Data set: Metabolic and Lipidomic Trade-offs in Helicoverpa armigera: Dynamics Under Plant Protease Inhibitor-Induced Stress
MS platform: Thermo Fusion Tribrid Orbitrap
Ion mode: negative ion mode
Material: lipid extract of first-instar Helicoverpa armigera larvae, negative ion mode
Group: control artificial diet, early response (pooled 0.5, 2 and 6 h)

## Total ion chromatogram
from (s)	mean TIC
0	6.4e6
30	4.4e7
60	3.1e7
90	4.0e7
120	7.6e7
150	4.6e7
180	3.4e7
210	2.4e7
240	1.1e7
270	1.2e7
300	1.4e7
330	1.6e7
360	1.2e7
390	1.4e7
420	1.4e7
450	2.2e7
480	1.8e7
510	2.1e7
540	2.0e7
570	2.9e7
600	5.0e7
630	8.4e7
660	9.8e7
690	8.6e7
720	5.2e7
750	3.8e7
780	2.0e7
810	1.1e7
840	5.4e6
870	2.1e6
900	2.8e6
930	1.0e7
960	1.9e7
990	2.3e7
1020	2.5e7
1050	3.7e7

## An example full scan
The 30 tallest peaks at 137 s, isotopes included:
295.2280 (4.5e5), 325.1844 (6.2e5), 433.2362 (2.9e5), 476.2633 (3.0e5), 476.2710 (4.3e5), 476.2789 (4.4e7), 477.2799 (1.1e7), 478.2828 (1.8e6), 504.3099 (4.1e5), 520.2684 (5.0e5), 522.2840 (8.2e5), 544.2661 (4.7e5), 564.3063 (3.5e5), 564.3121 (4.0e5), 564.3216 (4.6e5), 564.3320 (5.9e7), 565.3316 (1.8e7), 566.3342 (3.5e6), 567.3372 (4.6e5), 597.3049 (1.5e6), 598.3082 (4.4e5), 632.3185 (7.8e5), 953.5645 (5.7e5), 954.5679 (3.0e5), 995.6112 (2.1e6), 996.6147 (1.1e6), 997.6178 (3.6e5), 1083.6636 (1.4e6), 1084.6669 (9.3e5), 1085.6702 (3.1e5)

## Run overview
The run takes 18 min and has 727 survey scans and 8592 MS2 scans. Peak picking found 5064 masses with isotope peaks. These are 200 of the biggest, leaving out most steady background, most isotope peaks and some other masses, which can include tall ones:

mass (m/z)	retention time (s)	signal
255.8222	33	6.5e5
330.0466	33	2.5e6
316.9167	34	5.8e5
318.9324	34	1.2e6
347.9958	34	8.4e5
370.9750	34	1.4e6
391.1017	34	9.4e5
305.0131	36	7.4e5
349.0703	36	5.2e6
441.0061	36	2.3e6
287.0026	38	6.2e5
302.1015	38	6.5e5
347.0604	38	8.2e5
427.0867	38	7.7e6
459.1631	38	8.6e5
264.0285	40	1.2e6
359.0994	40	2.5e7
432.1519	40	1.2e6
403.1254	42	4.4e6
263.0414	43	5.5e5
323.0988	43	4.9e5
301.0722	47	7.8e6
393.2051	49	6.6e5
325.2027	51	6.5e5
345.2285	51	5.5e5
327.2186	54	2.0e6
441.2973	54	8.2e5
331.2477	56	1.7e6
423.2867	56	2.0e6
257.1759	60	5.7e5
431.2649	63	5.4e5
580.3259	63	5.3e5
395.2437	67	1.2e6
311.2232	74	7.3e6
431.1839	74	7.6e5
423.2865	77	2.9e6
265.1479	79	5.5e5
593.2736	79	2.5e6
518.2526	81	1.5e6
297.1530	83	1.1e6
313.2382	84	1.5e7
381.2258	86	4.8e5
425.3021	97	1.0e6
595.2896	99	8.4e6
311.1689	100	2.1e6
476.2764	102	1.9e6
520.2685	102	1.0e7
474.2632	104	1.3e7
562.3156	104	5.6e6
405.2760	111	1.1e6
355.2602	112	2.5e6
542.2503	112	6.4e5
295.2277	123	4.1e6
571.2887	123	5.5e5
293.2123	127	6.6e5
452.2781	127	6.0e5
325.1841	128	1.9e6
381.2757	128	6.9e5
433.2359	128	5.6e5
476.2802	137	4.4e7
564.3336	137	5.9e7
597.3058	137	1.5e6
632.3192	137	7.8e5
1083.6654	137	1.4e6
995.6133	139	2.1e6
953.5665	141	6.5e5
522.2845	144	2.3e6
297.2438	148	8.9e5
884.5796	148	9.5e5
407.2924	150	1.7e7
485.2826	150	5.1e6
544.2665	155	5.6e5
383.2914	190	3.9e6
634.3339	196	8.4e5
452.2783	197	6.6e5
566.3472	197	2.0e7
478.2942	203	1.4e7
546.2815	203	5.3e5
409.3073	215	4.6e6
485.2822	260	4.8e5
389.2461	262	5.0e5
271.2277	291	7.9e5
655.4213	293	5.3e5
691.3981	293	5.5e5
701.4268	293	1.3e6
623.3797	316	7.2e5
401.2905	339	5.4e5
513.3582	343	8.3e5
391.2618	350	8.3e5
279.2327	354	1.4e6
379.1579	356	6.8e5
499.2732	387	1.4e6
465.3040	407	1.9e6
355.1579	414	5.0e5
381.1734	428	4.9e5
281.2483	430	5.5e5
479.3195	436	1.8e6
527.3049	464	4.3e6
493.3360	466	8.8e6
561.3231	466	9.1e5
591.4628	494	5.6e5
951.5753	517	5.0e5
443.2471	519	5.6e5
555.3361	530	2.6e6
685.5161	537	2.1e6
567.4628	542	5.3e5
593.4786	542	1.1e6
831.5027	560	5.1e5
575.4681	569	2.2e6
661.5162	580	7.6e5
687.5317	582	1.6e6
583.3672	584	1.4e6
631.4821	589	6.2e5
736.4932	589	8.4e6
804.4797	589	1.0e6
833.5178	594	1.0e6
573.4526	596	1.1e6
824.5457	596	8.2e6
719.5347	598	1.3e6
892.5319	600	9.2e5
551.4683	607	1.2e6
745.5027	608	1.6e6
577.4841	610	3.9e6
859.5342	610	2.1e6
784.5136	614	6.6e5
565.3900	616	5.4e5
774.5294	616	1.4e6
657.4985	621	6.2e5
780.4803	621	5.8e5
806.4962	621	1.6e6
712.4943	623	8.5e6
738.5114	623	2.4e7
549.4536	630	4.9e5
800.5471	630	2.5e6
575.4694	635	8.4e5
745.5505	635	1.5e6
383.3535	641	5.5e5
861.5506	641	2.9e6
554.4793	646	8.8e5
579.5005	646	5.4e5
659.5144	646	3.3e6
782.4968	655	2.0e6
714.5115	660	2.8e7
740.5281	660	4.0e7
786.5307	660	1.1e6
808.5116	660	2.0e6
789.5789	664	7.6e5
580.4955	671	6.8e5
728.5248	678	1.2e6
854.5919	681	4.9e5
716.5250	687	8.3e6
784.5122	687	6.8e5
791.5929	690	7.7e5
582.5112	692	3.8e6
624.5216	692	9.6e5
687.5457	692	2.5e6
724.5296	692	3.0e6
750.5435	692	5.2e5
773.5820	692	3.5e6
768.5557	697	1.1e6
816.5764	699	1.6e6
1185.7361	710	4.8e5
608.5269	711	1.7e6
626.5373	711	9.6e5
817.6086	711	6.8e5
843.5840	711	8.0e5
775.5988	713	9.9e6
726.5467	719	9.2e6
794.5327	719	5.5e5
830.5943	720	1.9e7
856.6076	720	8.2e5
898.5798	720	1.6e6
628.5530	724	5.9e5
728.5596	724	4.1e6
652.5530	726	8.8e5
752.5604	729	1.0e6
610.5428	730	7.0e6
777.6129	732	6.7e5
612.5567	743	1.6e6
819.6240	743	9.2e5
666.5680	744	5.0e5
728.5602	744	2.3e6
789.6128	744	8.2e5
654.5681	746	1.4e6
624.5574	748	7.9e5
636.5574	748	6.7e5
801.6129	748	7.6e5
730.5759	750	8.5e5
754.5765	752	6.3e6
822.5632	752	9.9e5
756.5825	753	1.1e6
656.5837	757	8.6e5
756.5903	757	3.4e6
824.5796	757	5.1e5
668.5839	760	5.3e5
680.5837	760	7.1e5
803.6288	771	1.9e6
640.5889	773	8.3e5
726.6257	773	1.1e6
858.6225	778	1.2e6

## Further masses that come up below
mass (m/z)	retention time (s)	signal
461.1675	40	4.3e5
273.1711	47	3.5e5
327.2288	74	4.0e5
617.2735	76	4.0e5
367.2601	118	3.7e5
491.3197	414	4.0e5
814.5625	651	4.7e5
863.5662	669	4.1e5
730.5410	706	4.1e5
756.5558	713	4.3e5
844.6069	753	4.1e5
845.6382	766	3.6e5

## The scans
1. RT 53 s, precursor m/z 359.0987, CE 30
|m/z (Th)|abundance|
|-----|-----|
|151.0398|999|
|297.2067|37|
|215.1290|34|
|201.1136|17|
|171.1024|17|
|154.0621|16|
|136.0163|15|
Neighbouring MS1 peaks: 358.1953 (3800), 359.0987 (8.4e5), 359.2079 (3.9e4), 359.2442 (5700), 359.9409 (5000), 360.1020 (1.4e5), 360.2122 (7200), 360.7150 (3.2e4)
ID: [M+HCOO]- of C14H18O8; a weak lead is COC(=O)c1ccc(OC2OC(CO)C(O)C(O)C2O)cc1 or something close to it. Confidence 0.66. Class: Organooxygen compounds.
Fragment ions: 151.0398 C8H7O3-

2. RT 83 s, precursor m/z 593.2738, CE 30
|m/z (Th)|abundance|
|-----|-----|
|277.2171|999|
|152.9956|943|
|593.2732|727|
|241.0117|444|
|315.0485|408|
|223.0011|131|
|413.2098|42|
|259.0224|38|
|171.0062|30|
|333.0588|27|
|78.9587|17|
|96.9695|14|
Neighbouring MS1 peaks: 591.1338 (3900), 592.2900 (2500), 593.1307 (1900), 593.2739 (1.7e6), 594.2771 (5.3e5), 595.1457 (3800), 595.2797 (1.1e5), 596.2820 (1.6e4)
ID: lysophosphatidylinositol; LPI 18:3; C27H47O12P; [M-H]-.
Fragment ions: 593.2732 precursor; 413.2098 C21H34O6P-; 315.0485 C9H16O10P-; 277.2171 C18H29O2-; 241.0117 C6H10O8P-; 223.0011 C6H8O7P-; 152.9956 C3H6O5P-

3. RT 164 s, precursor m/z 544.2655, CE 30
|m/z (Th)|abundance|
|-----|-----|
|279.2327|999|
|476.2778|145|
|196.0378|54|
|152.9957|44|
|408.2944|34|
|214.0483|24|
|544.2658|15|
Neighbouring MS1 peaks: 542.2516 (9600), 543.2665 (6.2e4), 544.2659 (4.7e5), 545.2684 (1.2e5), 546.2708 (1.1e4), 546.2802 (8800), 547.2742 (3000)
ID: Probably LPE 18:2, C23H44NO7P, as [M-H+HCOONa]-. This ion alone may not settle the call. Confidence 0.86.
Fragment ions: 544.2658 precursor; 279.2327 C18H31O2-

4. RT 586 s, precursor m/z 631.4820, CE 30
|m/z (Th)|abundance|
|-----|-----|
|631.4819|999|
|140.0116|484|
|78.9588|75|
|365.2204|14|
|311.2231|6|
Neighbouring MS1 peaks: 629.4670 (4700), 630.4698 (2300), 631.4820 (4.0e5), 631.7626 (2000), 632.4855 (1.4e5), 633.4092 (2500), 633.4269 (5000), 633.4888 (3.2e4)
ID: Lipid PE-Cer 32:1;O2 (C34H69N2O6P, [M-H]-); chains and positions are not fixed. Confidence 0.93.
Fragment ions: 631.4819 precursor; 140.0116 C2H7NO4P-; 78.9588 O3P-

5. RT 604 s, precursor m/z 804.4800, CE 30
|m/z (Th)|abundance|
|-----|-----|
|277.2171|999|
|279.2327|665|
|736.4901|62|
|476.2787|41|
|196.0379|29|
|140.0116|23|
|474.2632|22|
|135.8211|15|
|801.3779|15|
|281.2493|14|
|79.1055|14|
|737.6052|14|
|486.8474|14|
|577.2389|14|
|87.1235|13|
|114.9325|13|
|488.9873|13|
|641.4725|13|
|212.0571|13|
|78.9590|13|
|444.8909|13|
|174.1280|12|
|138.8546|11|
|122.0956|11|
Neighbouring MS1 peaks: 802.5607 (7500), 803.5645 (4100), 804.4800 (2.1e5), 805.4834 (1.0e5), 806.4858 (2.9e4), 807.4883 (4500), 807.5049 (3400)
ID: Lipid PE 36:5 (C41H72NO8P, [M-H+HCOONa]-); chains and positions are not fixed. This ion alone may not settle the call. Confidence 0.92.
Fragment ions: 279.2327 C18H31O2-; 277.2171 C18H29O2-

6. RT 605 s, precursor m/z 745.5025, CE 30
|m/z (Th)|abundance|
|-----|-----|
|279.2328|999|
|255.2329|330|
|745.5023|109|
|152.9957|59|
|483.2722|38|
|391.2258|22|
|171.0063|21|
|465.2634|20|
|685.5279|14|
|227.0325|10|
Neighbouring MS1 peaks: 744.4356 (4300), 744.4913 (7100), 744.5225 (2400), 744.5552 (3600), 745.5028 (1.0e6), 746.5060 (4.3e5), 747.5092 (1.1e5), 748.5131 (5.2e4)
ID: Lipid: PG 16:0_18:2 (C40H75O10P, [M-H]-). Double-bond positions are not determined.
Fragment ions: 745.5023 precursor; 279.2328 C18H31O2-; 255.2329 C16H31O2-; 152.9957 C3H6O5P-

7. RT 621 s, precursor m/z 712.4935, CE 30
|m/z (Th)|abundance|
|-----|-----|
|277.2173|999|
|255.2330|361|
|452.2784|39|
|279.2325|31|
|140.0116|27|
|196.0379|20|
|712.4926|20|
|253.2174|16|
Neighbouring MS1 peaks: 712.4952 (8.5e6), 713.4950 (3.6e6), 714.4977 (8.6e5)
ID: Lipid: PE 16:0_18:3 (C39H72NO8P, [M-H]-). Chain lengths come from the fragments; sn-positions and double-bond positions are open.
Fragment ions: 712.4926 precursor; 277.2173 C18H29O2-; 255.2330 C16H31O2-

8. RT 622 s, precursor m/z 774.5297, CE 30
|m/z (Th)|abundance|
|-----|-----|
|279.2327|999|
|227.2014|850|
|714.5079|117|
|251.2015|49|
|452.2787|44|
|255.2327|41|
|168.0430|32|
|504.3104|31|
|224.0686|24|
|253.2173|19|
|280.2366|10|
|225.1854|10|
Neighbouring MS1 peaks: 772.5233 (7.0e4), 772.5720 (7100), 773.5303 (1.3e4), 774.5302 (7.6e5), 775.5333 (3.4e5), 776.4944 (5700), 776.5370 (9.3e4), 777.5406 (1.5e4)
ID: Level 3: PC 14:0_18:2 | C40H76NO8P | [M+HCOO]-.
Fragment ions: 714.5079 C39H73NO8P- (C2H4O2 lost); 452.2787 C21H43NO7P-; 279.2327 C18H31O2-; 255.2327 C16H31O2-; 251.2015 C16H27O2-; 227.2014 C14H27O2-

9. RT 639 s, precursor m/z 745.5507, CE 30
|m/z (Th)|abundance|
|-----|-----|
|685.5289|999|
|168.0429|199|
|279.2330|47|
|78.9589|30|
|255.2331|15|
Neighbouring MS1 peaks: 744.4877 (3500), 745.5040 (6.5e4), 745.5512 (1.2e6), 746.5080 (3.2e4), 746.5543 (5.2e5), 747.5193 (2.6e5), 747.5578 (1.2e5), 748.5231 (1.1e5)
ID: SM 34:2;O2, C39H77N2O6P, [M+HCOO]-; sphingomyelin by its class-specific fragments.
Fragment ions: 685.5289 C38H74N2O6P- (C2H4O2 lost); 279.2330 C18H31O2-; 168.0429 C4H11NO4P-

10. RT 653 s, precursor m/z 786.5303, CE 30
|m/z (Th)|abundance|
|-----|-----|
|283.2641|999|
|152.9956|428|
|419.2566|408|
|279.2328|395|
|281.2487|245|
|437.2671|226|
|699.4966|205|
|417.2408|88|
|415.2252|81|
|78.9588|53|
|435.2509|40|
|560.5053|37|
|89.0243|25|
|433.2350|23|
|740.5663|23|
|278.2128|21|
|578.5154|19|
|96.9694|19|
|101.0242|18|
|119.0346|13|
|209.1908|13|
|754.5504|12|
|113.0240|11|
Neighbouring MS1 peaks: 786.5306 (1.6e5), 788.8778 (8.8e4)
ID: Fragments are those of a phosphatidylserine. Mass fits PS 36:2, C42H78NO10P, as [M-H]-.
Fragment ions: 699.4966 C39H72O8P- (C3H5NO2 lost); 437.2671 C21H42O7P-; 435.2509 C21H40O7P-; 419.2566 C21H40O6P-; 417.2408 C21H38O6P-; 415.2252 C21H36O6P-; 283.2641 C18H35O2-; 281.2487 C18H33O2-; 279.2328 C18H31O2-; 152.9956 C3H6O5P-; 78.9588 O3P-

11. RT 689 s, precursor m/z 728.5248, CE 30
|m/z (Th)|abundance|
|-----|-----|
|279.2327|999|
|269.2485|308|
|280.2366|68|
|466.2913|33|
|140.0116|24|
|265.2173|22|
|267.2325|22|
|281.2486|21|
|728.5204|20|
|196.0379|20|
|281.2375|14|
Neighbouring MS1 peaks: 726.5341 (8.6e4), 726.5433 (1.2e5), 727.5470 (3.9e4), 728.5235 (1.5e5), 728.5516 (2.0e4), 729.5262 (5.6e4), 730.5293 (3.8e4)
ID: [M-H]- of PE 17:0_18:2, C40H76NO8P (rule-based lipid annotation).
Fragment ions: 728.5204 precursor; 279.2327 C18H31O2-; 269.2485 C17H33O2-

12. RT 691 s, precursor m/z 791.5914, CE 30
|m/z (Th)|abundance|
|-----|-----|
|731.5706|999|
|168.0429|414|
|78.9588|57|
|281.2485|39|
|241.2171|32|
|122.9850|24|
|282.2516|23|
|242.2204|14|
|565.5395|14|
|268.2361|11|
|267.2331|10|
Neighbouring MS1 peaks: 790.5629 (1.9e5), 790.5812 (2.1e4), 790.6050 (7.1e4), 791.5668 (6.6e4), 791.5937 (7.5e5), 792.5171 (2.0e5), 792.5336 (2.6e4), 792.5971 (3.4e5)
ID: Tentatively the lipid SM 36:1;O3 (C41H83N2O7P, [M+HCOO]-). Confidence 0.66.
Fragment ions: 731.5706 C40H80N2O7P- (C2H4O2 lost); 168.0429 C4H11NO4P-; 78.9588 O3P-

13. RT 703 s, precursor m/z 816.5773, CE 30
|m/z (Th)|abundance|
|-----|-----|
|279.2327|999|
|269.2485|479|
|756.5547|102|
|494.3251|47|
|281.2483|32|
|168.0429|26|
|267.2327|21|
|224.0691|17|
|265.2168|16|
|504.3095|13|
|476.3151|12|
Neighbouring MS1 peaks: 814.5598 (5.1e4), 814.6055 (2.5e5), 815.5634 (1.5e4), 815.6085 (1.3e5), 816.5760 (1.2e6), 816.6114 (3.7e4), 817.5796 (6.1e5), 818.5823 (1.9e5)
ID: PC 17:0_18:2, C43H82NO8P, [M+HCOO]-; phosphatidylcholine by its class-specific fragments.
Fragment ions: 756.5547 C42H79NO8P- (C2H4O2 lost); 494.3251 C24H49NO7P-; 279.2327 C18H31O2-; 269.2485 C17H33O2-

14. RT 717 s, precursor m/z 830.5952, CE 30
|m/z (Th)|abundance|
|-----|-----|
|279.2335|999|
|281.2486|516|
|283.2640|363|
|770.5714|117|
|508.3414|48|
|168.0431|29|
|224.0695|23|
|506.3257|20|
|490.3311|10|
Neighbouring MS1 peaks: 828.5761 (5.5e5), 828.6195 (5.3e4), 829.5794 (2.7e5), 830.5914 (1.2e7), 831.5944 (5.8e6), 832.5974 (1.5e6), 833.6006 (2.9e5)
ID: PC 36:2, C44H84NO8P, [M+HCOO]-; phosphatidylcholine by its class-specific fragments.
Fragment ions: 770.5714 C43H81NO8P- (C2H4O2 lost); 508.3414 C25H51NO7P-; 283.2640 C18H35O2-; 281.2486 C18H33O2-; 279.2335 C18H31O2-

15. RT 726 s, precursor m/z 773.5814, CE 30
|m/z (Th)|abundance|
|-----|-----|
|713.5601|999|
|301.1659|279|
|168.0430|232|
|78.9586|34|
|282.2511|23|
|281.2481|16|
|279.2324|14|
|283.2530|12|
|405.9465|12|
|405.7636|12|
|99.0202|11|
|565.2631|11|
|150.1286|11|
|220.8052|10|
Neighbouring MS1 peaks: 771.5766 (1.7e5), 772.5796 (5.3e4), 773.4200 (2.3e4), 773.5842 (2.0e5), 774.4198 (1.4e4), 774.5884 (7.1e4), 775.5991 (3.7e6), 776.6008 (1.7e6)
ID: Lipid: SM 36:2;O2 (C41H81N2O6P, [M+HCOO]-).
Fragment ions: 713.5601 C40H78N2O6P- (C2H4O2 lost); 168.0430 C4H11NO4P-

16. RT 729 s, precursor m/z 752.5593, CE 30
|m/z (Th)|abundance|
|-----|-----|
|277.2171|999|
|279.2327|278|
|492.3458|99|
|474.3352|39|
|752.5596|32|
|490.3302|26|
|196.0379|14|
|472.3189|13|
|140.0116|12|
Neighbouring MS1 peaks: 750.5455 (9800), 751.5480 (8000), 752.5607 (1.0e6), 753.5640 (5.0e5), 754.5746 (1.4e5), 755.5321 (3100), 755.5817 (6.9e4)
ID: Tentatively the lipid PE O-38:4 (C43H80NO7P, [M-H]-). Confidence 0.61.
Fragment ions: 752.5596 precursor; 492.3458 C25H51NO6P-; 279.2327 C18H31O2-; 277.2171 C18H29O2-

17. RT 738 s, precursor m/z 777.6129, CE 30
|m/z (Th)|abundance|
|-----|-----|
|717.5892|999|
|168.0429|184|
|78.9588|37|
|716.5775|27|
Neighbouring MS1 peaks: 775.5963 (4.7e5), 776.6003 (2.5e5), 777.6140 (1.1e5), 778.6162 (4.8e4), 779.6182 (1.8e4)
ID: Lipid SM 36:0;O2 (C41H85N2O6P, [M+HCOO]-); chains and positions are not fixed. Confidence 0.96.
Fragment ions: 717.5892 C40H82N2O6P- (C2H4O2 lost); 168.0429 C4H11NO4P-

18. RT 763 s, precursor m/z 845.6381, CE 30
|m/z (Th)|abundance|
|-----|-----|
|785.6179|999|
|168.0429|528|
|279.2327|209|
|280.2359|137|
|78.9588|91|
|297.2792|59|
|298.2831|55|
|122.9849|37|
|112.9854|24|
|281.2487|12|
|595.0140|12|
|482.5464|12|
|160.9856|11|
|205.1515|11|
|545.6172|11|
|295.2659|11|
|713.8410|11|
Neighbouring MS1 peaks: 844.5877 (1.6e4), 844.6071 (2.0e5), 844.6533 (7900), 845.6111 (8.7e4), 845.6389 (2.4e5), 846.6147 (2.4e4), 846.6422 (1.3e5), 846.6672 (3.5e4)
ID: Tentatively the lipid SM 40:2;O3 (C45H89N2O7P, [M+HCOO]-). Confidence 0.83.
Fragment ions: 785.6179 C44H86N2O7P- (C2H4O2 lost); 297.2792 C19H37O2-; 279.2327 C18H31O2-; 168.0429 C4H11NO4P-; 78.9588 O3P-

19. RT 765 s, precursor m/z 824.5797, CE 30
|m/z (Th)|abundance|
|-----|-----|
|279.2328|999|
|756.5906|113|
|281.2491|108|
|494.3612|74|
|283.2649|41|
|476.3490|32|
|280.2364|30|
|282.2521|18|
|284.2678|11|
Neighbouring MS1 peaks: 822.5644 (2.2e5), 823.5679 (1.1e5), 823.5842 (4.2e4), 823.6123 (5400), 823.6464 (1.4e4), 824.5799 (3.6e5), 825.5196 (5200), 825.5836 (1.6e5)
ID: Probably PE O-38:2, C43H84NO7P, as [M-H+HCOONa]-. This ion alone may not settle the call. Confidence 0.86.
Fragment ions: 494.3612 C25H53NO6P-; 283.2649 C18H35O2-; 281.2491 C18H33O2-; 279.2328 C18H31O2-

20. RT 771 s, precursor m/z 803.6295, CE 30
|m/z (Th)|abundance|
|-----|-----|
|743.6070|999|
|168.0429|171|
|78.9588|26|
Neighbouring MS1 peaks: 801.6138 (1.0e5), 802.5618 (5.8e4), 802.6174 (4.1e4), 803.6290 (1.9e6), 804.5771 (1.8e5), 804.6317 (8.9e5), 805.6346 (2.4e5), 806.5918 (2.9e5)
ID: Lipid SM 38:1;O2 (C43H87N2O6P, [M+HCOO]-); chains and positions are not fixed. Confidence 0.99.
Fragment ions: 743.6070 C42H84N2O6P- (C2H4O2 lost); 168.0429 C4H11NO4P-

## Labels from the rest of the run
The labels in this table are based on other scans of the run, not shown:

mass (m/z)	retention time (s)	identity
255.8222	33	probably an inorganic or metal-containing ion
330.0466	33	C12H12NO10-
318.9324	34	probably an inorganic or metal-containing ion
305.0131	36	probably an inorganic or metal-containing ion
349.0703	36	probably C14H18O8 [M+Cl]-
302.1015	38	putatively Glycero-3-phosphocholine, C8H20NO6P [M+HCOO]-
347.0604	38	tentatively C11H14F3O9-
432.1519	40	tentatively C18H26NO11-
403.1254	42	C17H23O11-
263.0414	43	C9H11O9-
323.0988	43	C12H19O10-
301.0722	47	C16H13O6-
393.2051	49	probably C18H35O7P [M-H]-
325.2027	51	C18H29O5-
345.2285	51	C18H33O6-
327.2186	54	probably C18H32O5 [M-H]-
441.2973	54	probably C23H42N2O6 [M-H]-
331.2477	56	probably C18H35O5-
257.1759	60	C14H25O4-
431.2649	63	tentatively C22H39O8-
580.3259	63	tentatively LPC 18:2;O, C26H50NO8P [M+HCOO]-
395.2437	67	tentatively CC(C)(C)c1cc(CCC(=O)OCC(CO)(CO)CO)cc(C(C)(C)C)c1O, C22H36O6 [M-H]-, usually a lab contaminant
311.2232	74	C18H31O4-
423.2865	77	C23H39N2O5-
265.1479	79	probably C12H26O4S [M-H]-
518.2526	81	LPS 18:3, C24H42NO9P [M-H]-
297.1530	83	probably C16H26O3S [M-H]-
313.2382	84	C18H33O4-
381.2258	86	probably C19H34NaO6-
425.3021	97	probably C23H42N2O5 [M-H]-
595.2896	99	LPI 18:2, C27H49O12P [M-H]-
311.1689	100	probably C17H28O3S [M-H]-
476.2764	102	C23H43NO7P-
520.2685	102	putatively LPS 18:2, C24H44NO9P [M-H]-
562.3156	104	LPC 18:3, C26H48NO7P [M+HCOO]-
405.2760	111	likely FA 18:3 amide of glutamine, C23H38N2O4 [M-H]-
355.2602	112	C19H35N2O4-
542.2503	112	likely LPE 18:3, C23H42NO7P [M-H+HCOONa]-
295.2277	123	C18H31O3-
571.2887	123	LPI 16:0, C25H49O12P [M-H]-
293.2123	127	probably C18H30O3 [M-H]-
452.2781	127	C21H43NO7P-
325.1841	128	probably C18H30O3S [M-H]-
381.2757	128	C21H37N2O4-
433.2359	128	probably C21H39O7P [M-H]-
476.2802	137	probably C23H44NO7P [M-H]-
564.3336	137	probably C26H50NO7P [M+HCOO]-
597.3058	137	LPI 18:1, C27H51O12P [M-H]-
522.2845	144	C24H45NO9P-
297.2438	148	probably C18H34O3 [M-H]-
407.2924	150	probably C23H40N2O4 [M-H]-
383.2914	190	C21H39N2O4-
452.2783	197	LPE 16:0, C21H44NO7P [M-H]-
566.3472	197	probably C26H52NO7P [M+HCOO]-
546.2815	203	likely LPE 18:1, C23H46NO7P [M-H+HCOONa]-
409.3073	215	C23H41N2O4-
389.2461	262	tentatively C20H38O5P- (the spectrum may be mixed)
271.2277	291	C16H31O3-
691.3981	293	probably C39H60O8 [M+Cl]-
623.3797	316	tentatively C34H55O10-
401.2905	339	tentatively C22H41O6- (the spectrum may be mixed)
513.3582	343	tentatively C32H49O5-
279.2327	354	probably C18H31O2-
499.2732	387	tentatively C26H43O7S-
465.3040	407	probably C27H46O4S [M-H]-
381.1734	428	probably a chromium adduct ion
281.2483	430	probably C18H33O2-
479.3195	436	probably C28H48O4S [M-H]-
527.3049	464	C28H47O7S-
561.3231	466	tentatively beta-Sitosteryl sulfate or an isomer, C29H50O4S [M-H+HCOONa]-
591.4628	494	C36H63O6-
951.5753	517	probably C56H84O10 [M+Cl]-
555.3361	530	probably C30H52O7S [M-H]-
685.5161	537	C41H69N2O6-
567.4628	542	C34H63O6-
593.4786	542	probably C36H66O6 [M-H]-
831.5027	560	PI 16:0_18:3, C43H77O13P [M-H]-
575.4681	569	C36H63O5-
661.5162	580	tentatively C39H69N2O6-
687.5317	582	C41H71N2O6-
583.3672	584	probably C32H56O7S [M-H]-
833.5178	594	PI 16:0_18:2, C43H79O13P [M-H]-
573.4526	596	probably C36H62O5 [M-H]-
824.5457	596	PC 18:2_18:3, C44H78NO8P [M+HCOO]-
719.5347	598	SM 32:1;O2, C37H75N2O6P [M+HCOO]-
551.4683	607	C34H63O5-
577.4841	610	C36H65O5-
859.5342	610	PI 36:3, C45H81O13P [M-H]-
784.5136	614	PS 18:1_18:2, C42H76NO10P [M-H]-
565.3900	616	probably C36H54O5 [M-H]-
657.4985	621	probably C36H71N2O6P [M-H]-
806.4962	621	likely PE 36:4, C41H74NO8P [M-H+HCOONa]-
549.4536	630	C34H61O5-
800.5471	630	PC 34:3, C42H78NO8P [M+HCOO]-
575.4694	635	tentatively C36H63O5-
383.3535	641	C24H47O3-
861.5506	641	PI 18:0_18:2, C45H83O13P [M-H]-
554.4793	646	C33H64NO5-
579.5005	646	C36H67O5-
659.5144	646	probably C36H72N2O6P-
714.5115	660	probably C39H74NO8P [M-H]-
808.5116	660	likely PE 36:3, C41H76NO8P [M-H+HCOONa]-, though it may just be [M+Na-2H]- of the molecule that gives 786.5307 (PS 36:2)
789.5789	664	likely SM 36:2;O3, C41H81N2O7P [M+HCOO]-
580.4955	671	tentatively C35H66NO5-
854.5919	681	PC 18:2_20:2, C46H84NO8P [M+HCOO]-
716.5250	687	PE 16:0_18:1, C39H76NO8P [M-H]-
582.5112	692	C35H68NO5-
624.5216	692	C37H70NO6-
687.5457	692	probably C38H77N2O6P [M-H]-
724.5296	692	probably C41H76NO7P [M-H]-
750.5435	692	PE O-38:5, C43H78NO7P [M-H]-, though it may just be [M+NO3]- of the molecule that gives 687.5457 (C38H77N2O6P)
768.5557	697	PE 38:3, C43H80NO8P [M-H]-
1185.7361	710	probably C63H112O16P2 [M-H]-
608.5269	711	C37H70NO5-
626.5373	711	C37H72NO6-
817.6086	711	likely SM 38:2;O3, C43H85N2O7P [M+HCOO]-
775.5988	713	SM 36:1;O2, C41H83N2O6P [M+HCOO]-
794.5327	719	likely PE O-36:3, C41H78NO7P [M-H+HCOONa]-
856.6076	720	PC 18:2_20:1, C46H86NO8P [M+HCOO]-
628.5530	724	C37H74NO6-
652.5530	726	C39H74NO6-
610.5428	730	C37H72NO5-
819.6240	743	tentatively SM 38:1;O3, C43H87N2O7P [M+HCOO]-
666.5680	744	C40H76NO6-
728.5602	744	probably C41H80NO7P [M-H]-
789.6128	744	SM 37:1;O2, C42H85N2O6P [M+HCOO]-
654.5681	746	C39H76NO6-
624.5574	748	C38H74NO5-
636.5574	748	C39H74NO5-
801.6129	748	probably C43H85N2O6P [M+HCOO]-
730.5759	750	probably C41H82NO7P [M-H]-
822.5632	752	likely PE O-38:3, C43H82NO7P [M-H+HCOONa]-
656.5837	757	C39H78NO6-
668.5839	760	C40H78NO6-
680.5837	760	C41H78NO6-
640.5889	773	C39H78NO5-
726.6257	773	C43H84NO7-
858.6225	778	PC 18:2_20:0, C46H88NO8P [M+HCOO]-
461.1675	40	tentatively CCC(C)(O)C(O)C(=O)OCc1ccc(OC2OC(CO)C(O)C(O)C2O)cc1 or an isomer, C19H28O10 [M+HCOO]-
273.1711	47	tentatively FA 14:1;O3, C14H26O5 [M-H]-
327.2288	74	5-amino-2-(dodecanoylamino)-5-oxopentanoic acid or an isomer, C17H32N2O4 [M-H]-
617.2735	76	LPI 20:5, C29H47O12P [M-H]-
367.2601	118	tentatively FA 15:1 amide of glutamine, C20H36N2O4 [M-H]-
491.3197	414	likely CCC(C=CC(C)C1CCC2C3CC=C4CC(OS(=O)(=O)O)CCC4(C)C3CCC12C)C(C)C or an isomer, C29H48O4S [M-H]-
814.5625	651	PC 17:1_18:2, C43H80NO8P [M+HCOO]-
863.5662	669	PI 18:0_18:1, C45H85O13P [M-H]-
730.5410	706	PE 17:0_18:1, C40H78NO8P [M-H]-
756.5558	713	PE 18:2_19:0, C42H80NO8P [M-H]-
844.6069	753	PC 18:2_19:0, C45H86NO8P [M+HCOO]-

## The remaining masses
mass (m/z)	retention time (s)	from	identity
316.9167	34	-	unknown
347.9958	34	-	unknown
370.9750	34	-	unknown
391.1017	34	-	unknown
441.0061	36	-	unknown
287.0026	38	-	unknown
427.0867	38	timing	probably [M+HCOO+HCOONa]- of the molecule that gives 359.0994 (tentatively COC(=O)c1ccc(OC2OC(CO)C(O)C(O)C2O)cc1 or an isomer)
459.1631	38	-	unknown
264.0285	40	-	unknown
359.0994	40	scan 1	tentatively COC(=O)c1ccc(OC2OC(CO)C(O)C(O)C2O)cc1 or an isomer, C14H18O8 [M+HCOO]-
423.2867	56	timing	probably [M-H-H2O]- of the molecule that gives 441.2973 (C23H42N2O6)
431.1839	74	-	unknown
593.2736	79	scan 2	LPI 18:3, C27H47O12P [M-H]-
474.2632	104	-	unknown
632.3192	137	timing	probably [M+HCOO+HCOONa]- of the molecule that gives 564.3336 (C26H50NO7P)
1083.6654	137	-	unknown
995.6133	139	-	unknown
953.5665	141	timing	probably [2M-H]- of the molecule that gives 476.2802 (C23H44NO7P)
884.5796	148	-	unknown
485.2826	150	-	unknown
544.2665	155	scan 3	likely LPE 18:2, C23H44NO7P [M-H+HCOONa]-
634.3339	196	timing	probably [M+HCOO+HCOONa]- of the molecule that gives 566.3472 (C26H52NO7P)
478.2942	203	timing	probably [M-H]- of the molecule that gives 546.2815 (likely LPE 18:1)
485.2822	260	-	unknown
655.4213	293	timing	probably [M-H]- of the molecule that gives 691.3981 (C39H60O8)
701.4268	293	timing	probably [M+HCOO]- of the molecule that gives 691.3981 (C39H60O8)
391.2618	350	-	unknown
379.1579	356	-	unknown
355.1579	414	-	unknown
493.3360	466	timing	probably [M-H]- of the molecule that gives 561.3231 (tentatively beta-Sitosteryl sulfate or an isomer)
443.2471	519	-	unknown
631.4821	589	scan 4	PE-Cer 32:1;O2, C34H69N2O6P [M-H]-
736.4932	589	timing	probably [M-H]- of the molecule that gives 804.4797 (likely PE 36:5)
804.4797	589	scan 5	likely PE 36:5, C41H72NO8P [M-H+HCOONa]-
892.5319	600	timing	probably [M+HCOO+HCOONa]- of the molecule that gives 824.5457 (PC 18:2_18:3)
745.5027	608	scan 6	PG 16:0_18:2 or its isomer BMP, C40H75O10P [M-H]-
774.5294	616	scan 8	PC 14:0_18:2, C40H76NO8P [M+HCOO]-
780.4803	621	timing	probably [M-H+HCOONa]- of the molecule that gives 712.4943 (PE 16:0_18:3)
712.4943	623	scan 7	PE 16:0_18:3, C39H72NO8P [M-H]-
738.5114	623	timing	probably [M-H]- of the molecule that gives 806.4962 (likely PE 36:4)
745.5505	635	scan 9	SM 34:2;O2, C39H77N2O6P [M+HCOO]-
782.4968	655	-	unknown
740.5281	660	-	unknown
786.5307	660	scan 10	PS 36:2, C42H78NO10P [M-H]-
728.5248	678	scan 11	PE 17:0_18:2, C40H76NO8P [M-H]-
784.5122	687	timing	probably [M-H+HCOONa]- of the molecule that gives 716.5250 (PE 16:0_18:1)
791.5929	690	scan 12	tentatively SM 36:1;O3, C41H83N2O7P [M+HCOO]-
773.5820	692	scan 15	SM 36:2;O2, C41H81N2O6P [M+HCOO]-
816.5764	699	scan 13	PC 17:0_18:2, C43H82NO8P [M+HCOO]-
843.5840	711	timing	probably [M+HCOO+HCOONa]- of the molecule that gives 775.5988 (SM 36:1;O2)
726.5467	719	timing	probably [M-H]- of the molecule that gives 794.5327 (likely PE O-36:3)
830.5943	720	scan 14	PC 36:2, C44H84NO8P [M+HCOO]-
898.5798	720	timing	probably [M+HCOO+HCOONa]- of the molecule that gives 830.5943 (PC 36:2)
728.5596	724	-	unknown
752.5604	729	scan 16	tentatively PE O-38:4, C43H80NO7P [M-H]-
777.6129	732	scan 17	SM 36:0;O2, C41H85N2O6P [M+HCOO]-
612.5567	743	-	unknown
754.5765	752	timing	probably [M-H]- of the molecule that gives 822.5632 (likely PE O-38:3)
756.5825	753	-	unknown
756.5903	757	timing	probably [M-H]- of the molecule that gives 824.5796 (likely PE O-38:2)
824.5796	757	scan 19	likely PE O-38:2, C43H84NO7P [M-H+HCOONa]-
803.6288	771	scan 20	SM 38:1;O2, C43H87N2O6P [M+HCOO]-
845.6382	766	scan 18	tentatively SM 40:2;O3, C45H89N2O7P [M+HCOO]-

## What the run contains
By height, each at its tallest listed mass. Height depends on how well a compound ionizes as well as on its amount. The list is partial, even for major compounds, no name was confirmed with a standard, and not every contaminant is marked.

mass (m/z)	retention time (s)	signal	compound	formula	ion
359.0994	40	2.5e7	tentatively COC(=O)c1ccc(OC2OC(CO)C(O)C(O)C2O)cc1 or an isomer	C14H18O8	[M+HCOO]-
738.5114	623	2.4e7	likely PE 36:4	C41H74NO8P	probably [M-H]-
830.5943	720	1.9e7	PC 36:2	C44H84NO8P	[M+HCOO]-
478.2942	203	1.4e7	likely LPE 18:1	C23H46NO7P	probably [M-H]-
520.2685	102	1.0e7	putatively LPS 18:2	C24H44NO9P	[M-H]-
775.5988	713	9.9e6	SM 36:1;O2	C41H83N2O6P	[M+HCOO]-
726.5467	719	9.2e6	likely PE O-36:3	C41H78NO7P	probably [M-H]-
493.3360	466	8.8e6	tentatively beta-Sitosteryl sulfate or an isomer	C29H50O4S	probably [M-H]-
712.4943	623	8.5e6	PE 16:0_18:3	C39H72NO8P	[M-H]-
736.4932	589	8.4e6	likely PE 36:5	C41H72NO8P	probably [M-H]-
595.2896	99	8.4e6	LPI 18:2	C27H49O12P	[M-H]-
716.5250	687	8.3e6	PE 16:0_18:1	C39H76NO8P	[M-H]-
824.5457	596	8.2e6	PC 18:2_18:3	C44H78NO8P	[M+HCOO]-
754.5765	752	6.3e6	likely PE O-38:3	C43H82NO7P	probably [M-H]-
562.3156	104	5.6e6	LPC 18:3	C26H48NO7P	[M+HCOO]-
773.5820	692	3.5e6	SM 36:2;O2	C41H81N2O6P	[M+HCOO]-
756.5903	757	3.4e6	likely PE O-38:2	C43H84NO7P	probably [M-H]-
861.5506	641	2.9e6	PI 18:0_18:2	C45H83O13P	[M-H]-
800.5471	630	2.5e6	PC 34:3	C42H78NO8P	[M+HCOO]-
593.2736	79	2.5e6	LPI 18:3	C27H47O12P	[M-H]-
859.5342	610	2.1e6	PI 36:3	C45H81O13P	[M-H]-
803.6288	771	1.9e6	SM 38:1;O2	C43H87N2O6P	[M+HCOO]-
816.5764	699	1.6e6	PC 17:0_18:2	C43H82NO8P	[M+HCOO]-
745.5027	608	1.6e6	PG 16:0_18:2 or its isomer BMP	C40H75O10P	[M-H]-
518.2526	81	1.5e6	LPS 18:3	C24H42NO9P	[M-H]-
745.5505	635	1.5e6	SM 34:2;O2	C39H77N2O6P	[M+HCOO]-
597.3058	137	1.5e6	LPI 18:1	C27H51O12P	[M-H]-
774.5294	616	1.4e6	PC 14:0_18:2	C40H76NO8P	[M+HCOO]-
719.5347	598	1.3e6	SM 32:1;O2	C37H75N2O6P	[M+HCOO]-
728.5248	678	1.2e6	PE 17:0_18:2	C40H76NO8P	[M-H]-
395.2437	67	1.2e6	tentatively CC(C)(C)c1cc(CCC(=O)OCC(CO)(CO)CO)cc(C(C)(C)C)c1O, usually a lab contaminant	C22H36O6	[M-H]-
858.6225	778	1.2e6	PC 18:2_20:0	C46H88NO8P	[M+HCOO]-
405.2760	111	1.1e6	likely FA 18:3 amide of glutamine	C23H38N2O4	[M-H]-
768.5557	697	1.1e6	PE 38:3	C43H80NO8P	[M-H]-
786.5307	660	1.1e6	PS 36:2	C42H78NO10P	[M-H]-
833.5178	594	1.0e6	PI 16:0_18:2	C43H79O13P	[M-H]-
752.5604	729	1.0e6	tentatively PE O-38:4	C43H80NO7P	[M-H]-
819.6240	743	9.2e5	tentatively SM 38:1;O3	C43H87N2O7P	[M+HCOO]-
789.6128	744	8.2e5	SM 37:1;O2	C42H85N2O6P	[M+HCOO]-
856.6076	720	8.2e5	PC 18:2_20:1	C46H86NO8P	[M+HCOO]-
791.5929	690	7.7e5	tentatively SM 36:1;O3	C41H83N2O7P	[M+HCOO]-
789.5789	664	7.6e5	likely SM 36:2;O3	C41H81N2O7P	[M+HCOO]-
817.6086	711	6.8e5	likely SM 38:2;O3	C43H85N2O7P	[M+HCOO]-
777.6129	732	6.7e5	SM 36:0;O2	C41H85N2O6P	[M+HCOO]-
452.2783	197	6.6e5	LPE 16:0	C21H44NO7P	[M-H]-
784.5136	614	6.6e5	PS 18:1_18:2	C42H76NO10P	[M-H]-
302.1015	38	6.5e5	putatively Glycero-3-phosphocholine	C8H20NO6P	[M+HCOO]-
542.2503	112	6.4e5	likely LPE 18:3	C23H42NO7P	[M-H+HCOONa]-
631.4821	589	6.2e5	PE-Cer 32:1;O2	C34H69N2O6P	[M-H]-
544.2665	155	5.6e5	likely LPE 18:2	C23H44NO7P	[M-H+HCOONa]-
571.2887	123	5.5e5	LPI 16:0	C25H49O12P	[M-H]-
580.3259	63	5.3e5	tentatively LPC 18:2;O	C26H50NO8P	[M+HCOO]-
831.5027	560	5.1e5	PI 16:0_18:3	C43H77O13P	[M-H]-
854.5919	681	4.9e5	PC 18:2_20:2	C46H84NO8P	[M+HCOO]-
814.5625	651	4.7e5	PC 17:1_18:2	C43H80NO8P	[M+HCOO]-
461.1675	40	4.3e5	tentatively CCC(C)(O)C(O)C(=O)OCc1ccc(OC2OC(CO)C(O)C(O)C2O)cc1 or an isomer	C19H28O10	[M+HCOO]-
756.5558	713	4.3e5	PE 18:2_19:0	C42H80NO8P	[M-H]-
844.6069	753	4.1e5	PC 18:2_19:0	C45H86NO8P	[M+HCOO]-
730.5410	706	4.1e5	PE 17:0_18:1	C40H78NO8P	[M-H]-
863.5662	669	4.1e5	PI 18:0_18:1	C45H85O13P	[M-H]-
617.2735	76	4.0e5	LPI 20:5	C29H47O12P	[M-H]-
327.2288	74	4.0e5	5-amino-2-(dodecanoylamino)-5-oxopentanoic acid or an isomer	C17H32N2O4	[M-H]-
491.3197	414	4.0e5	likely CCC(C=CC(C)C1CCC2C3CC=C4CC(OS(=O)(=O)O)CCC4(C)C3CCC12C)C(C)C or an isomer	C29H48O4S	[M-H]-
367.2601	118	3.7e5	tentatively FA 15:1 amide of glutamine	C20H36N2O4	[M-H]-
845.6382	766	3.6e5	tentatively SM 40:2;O3	C45H89N2O7P	[M+HCOO]-
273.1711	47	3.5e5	tentatively FA 14:1;O3	C14H26O5	[M-H]-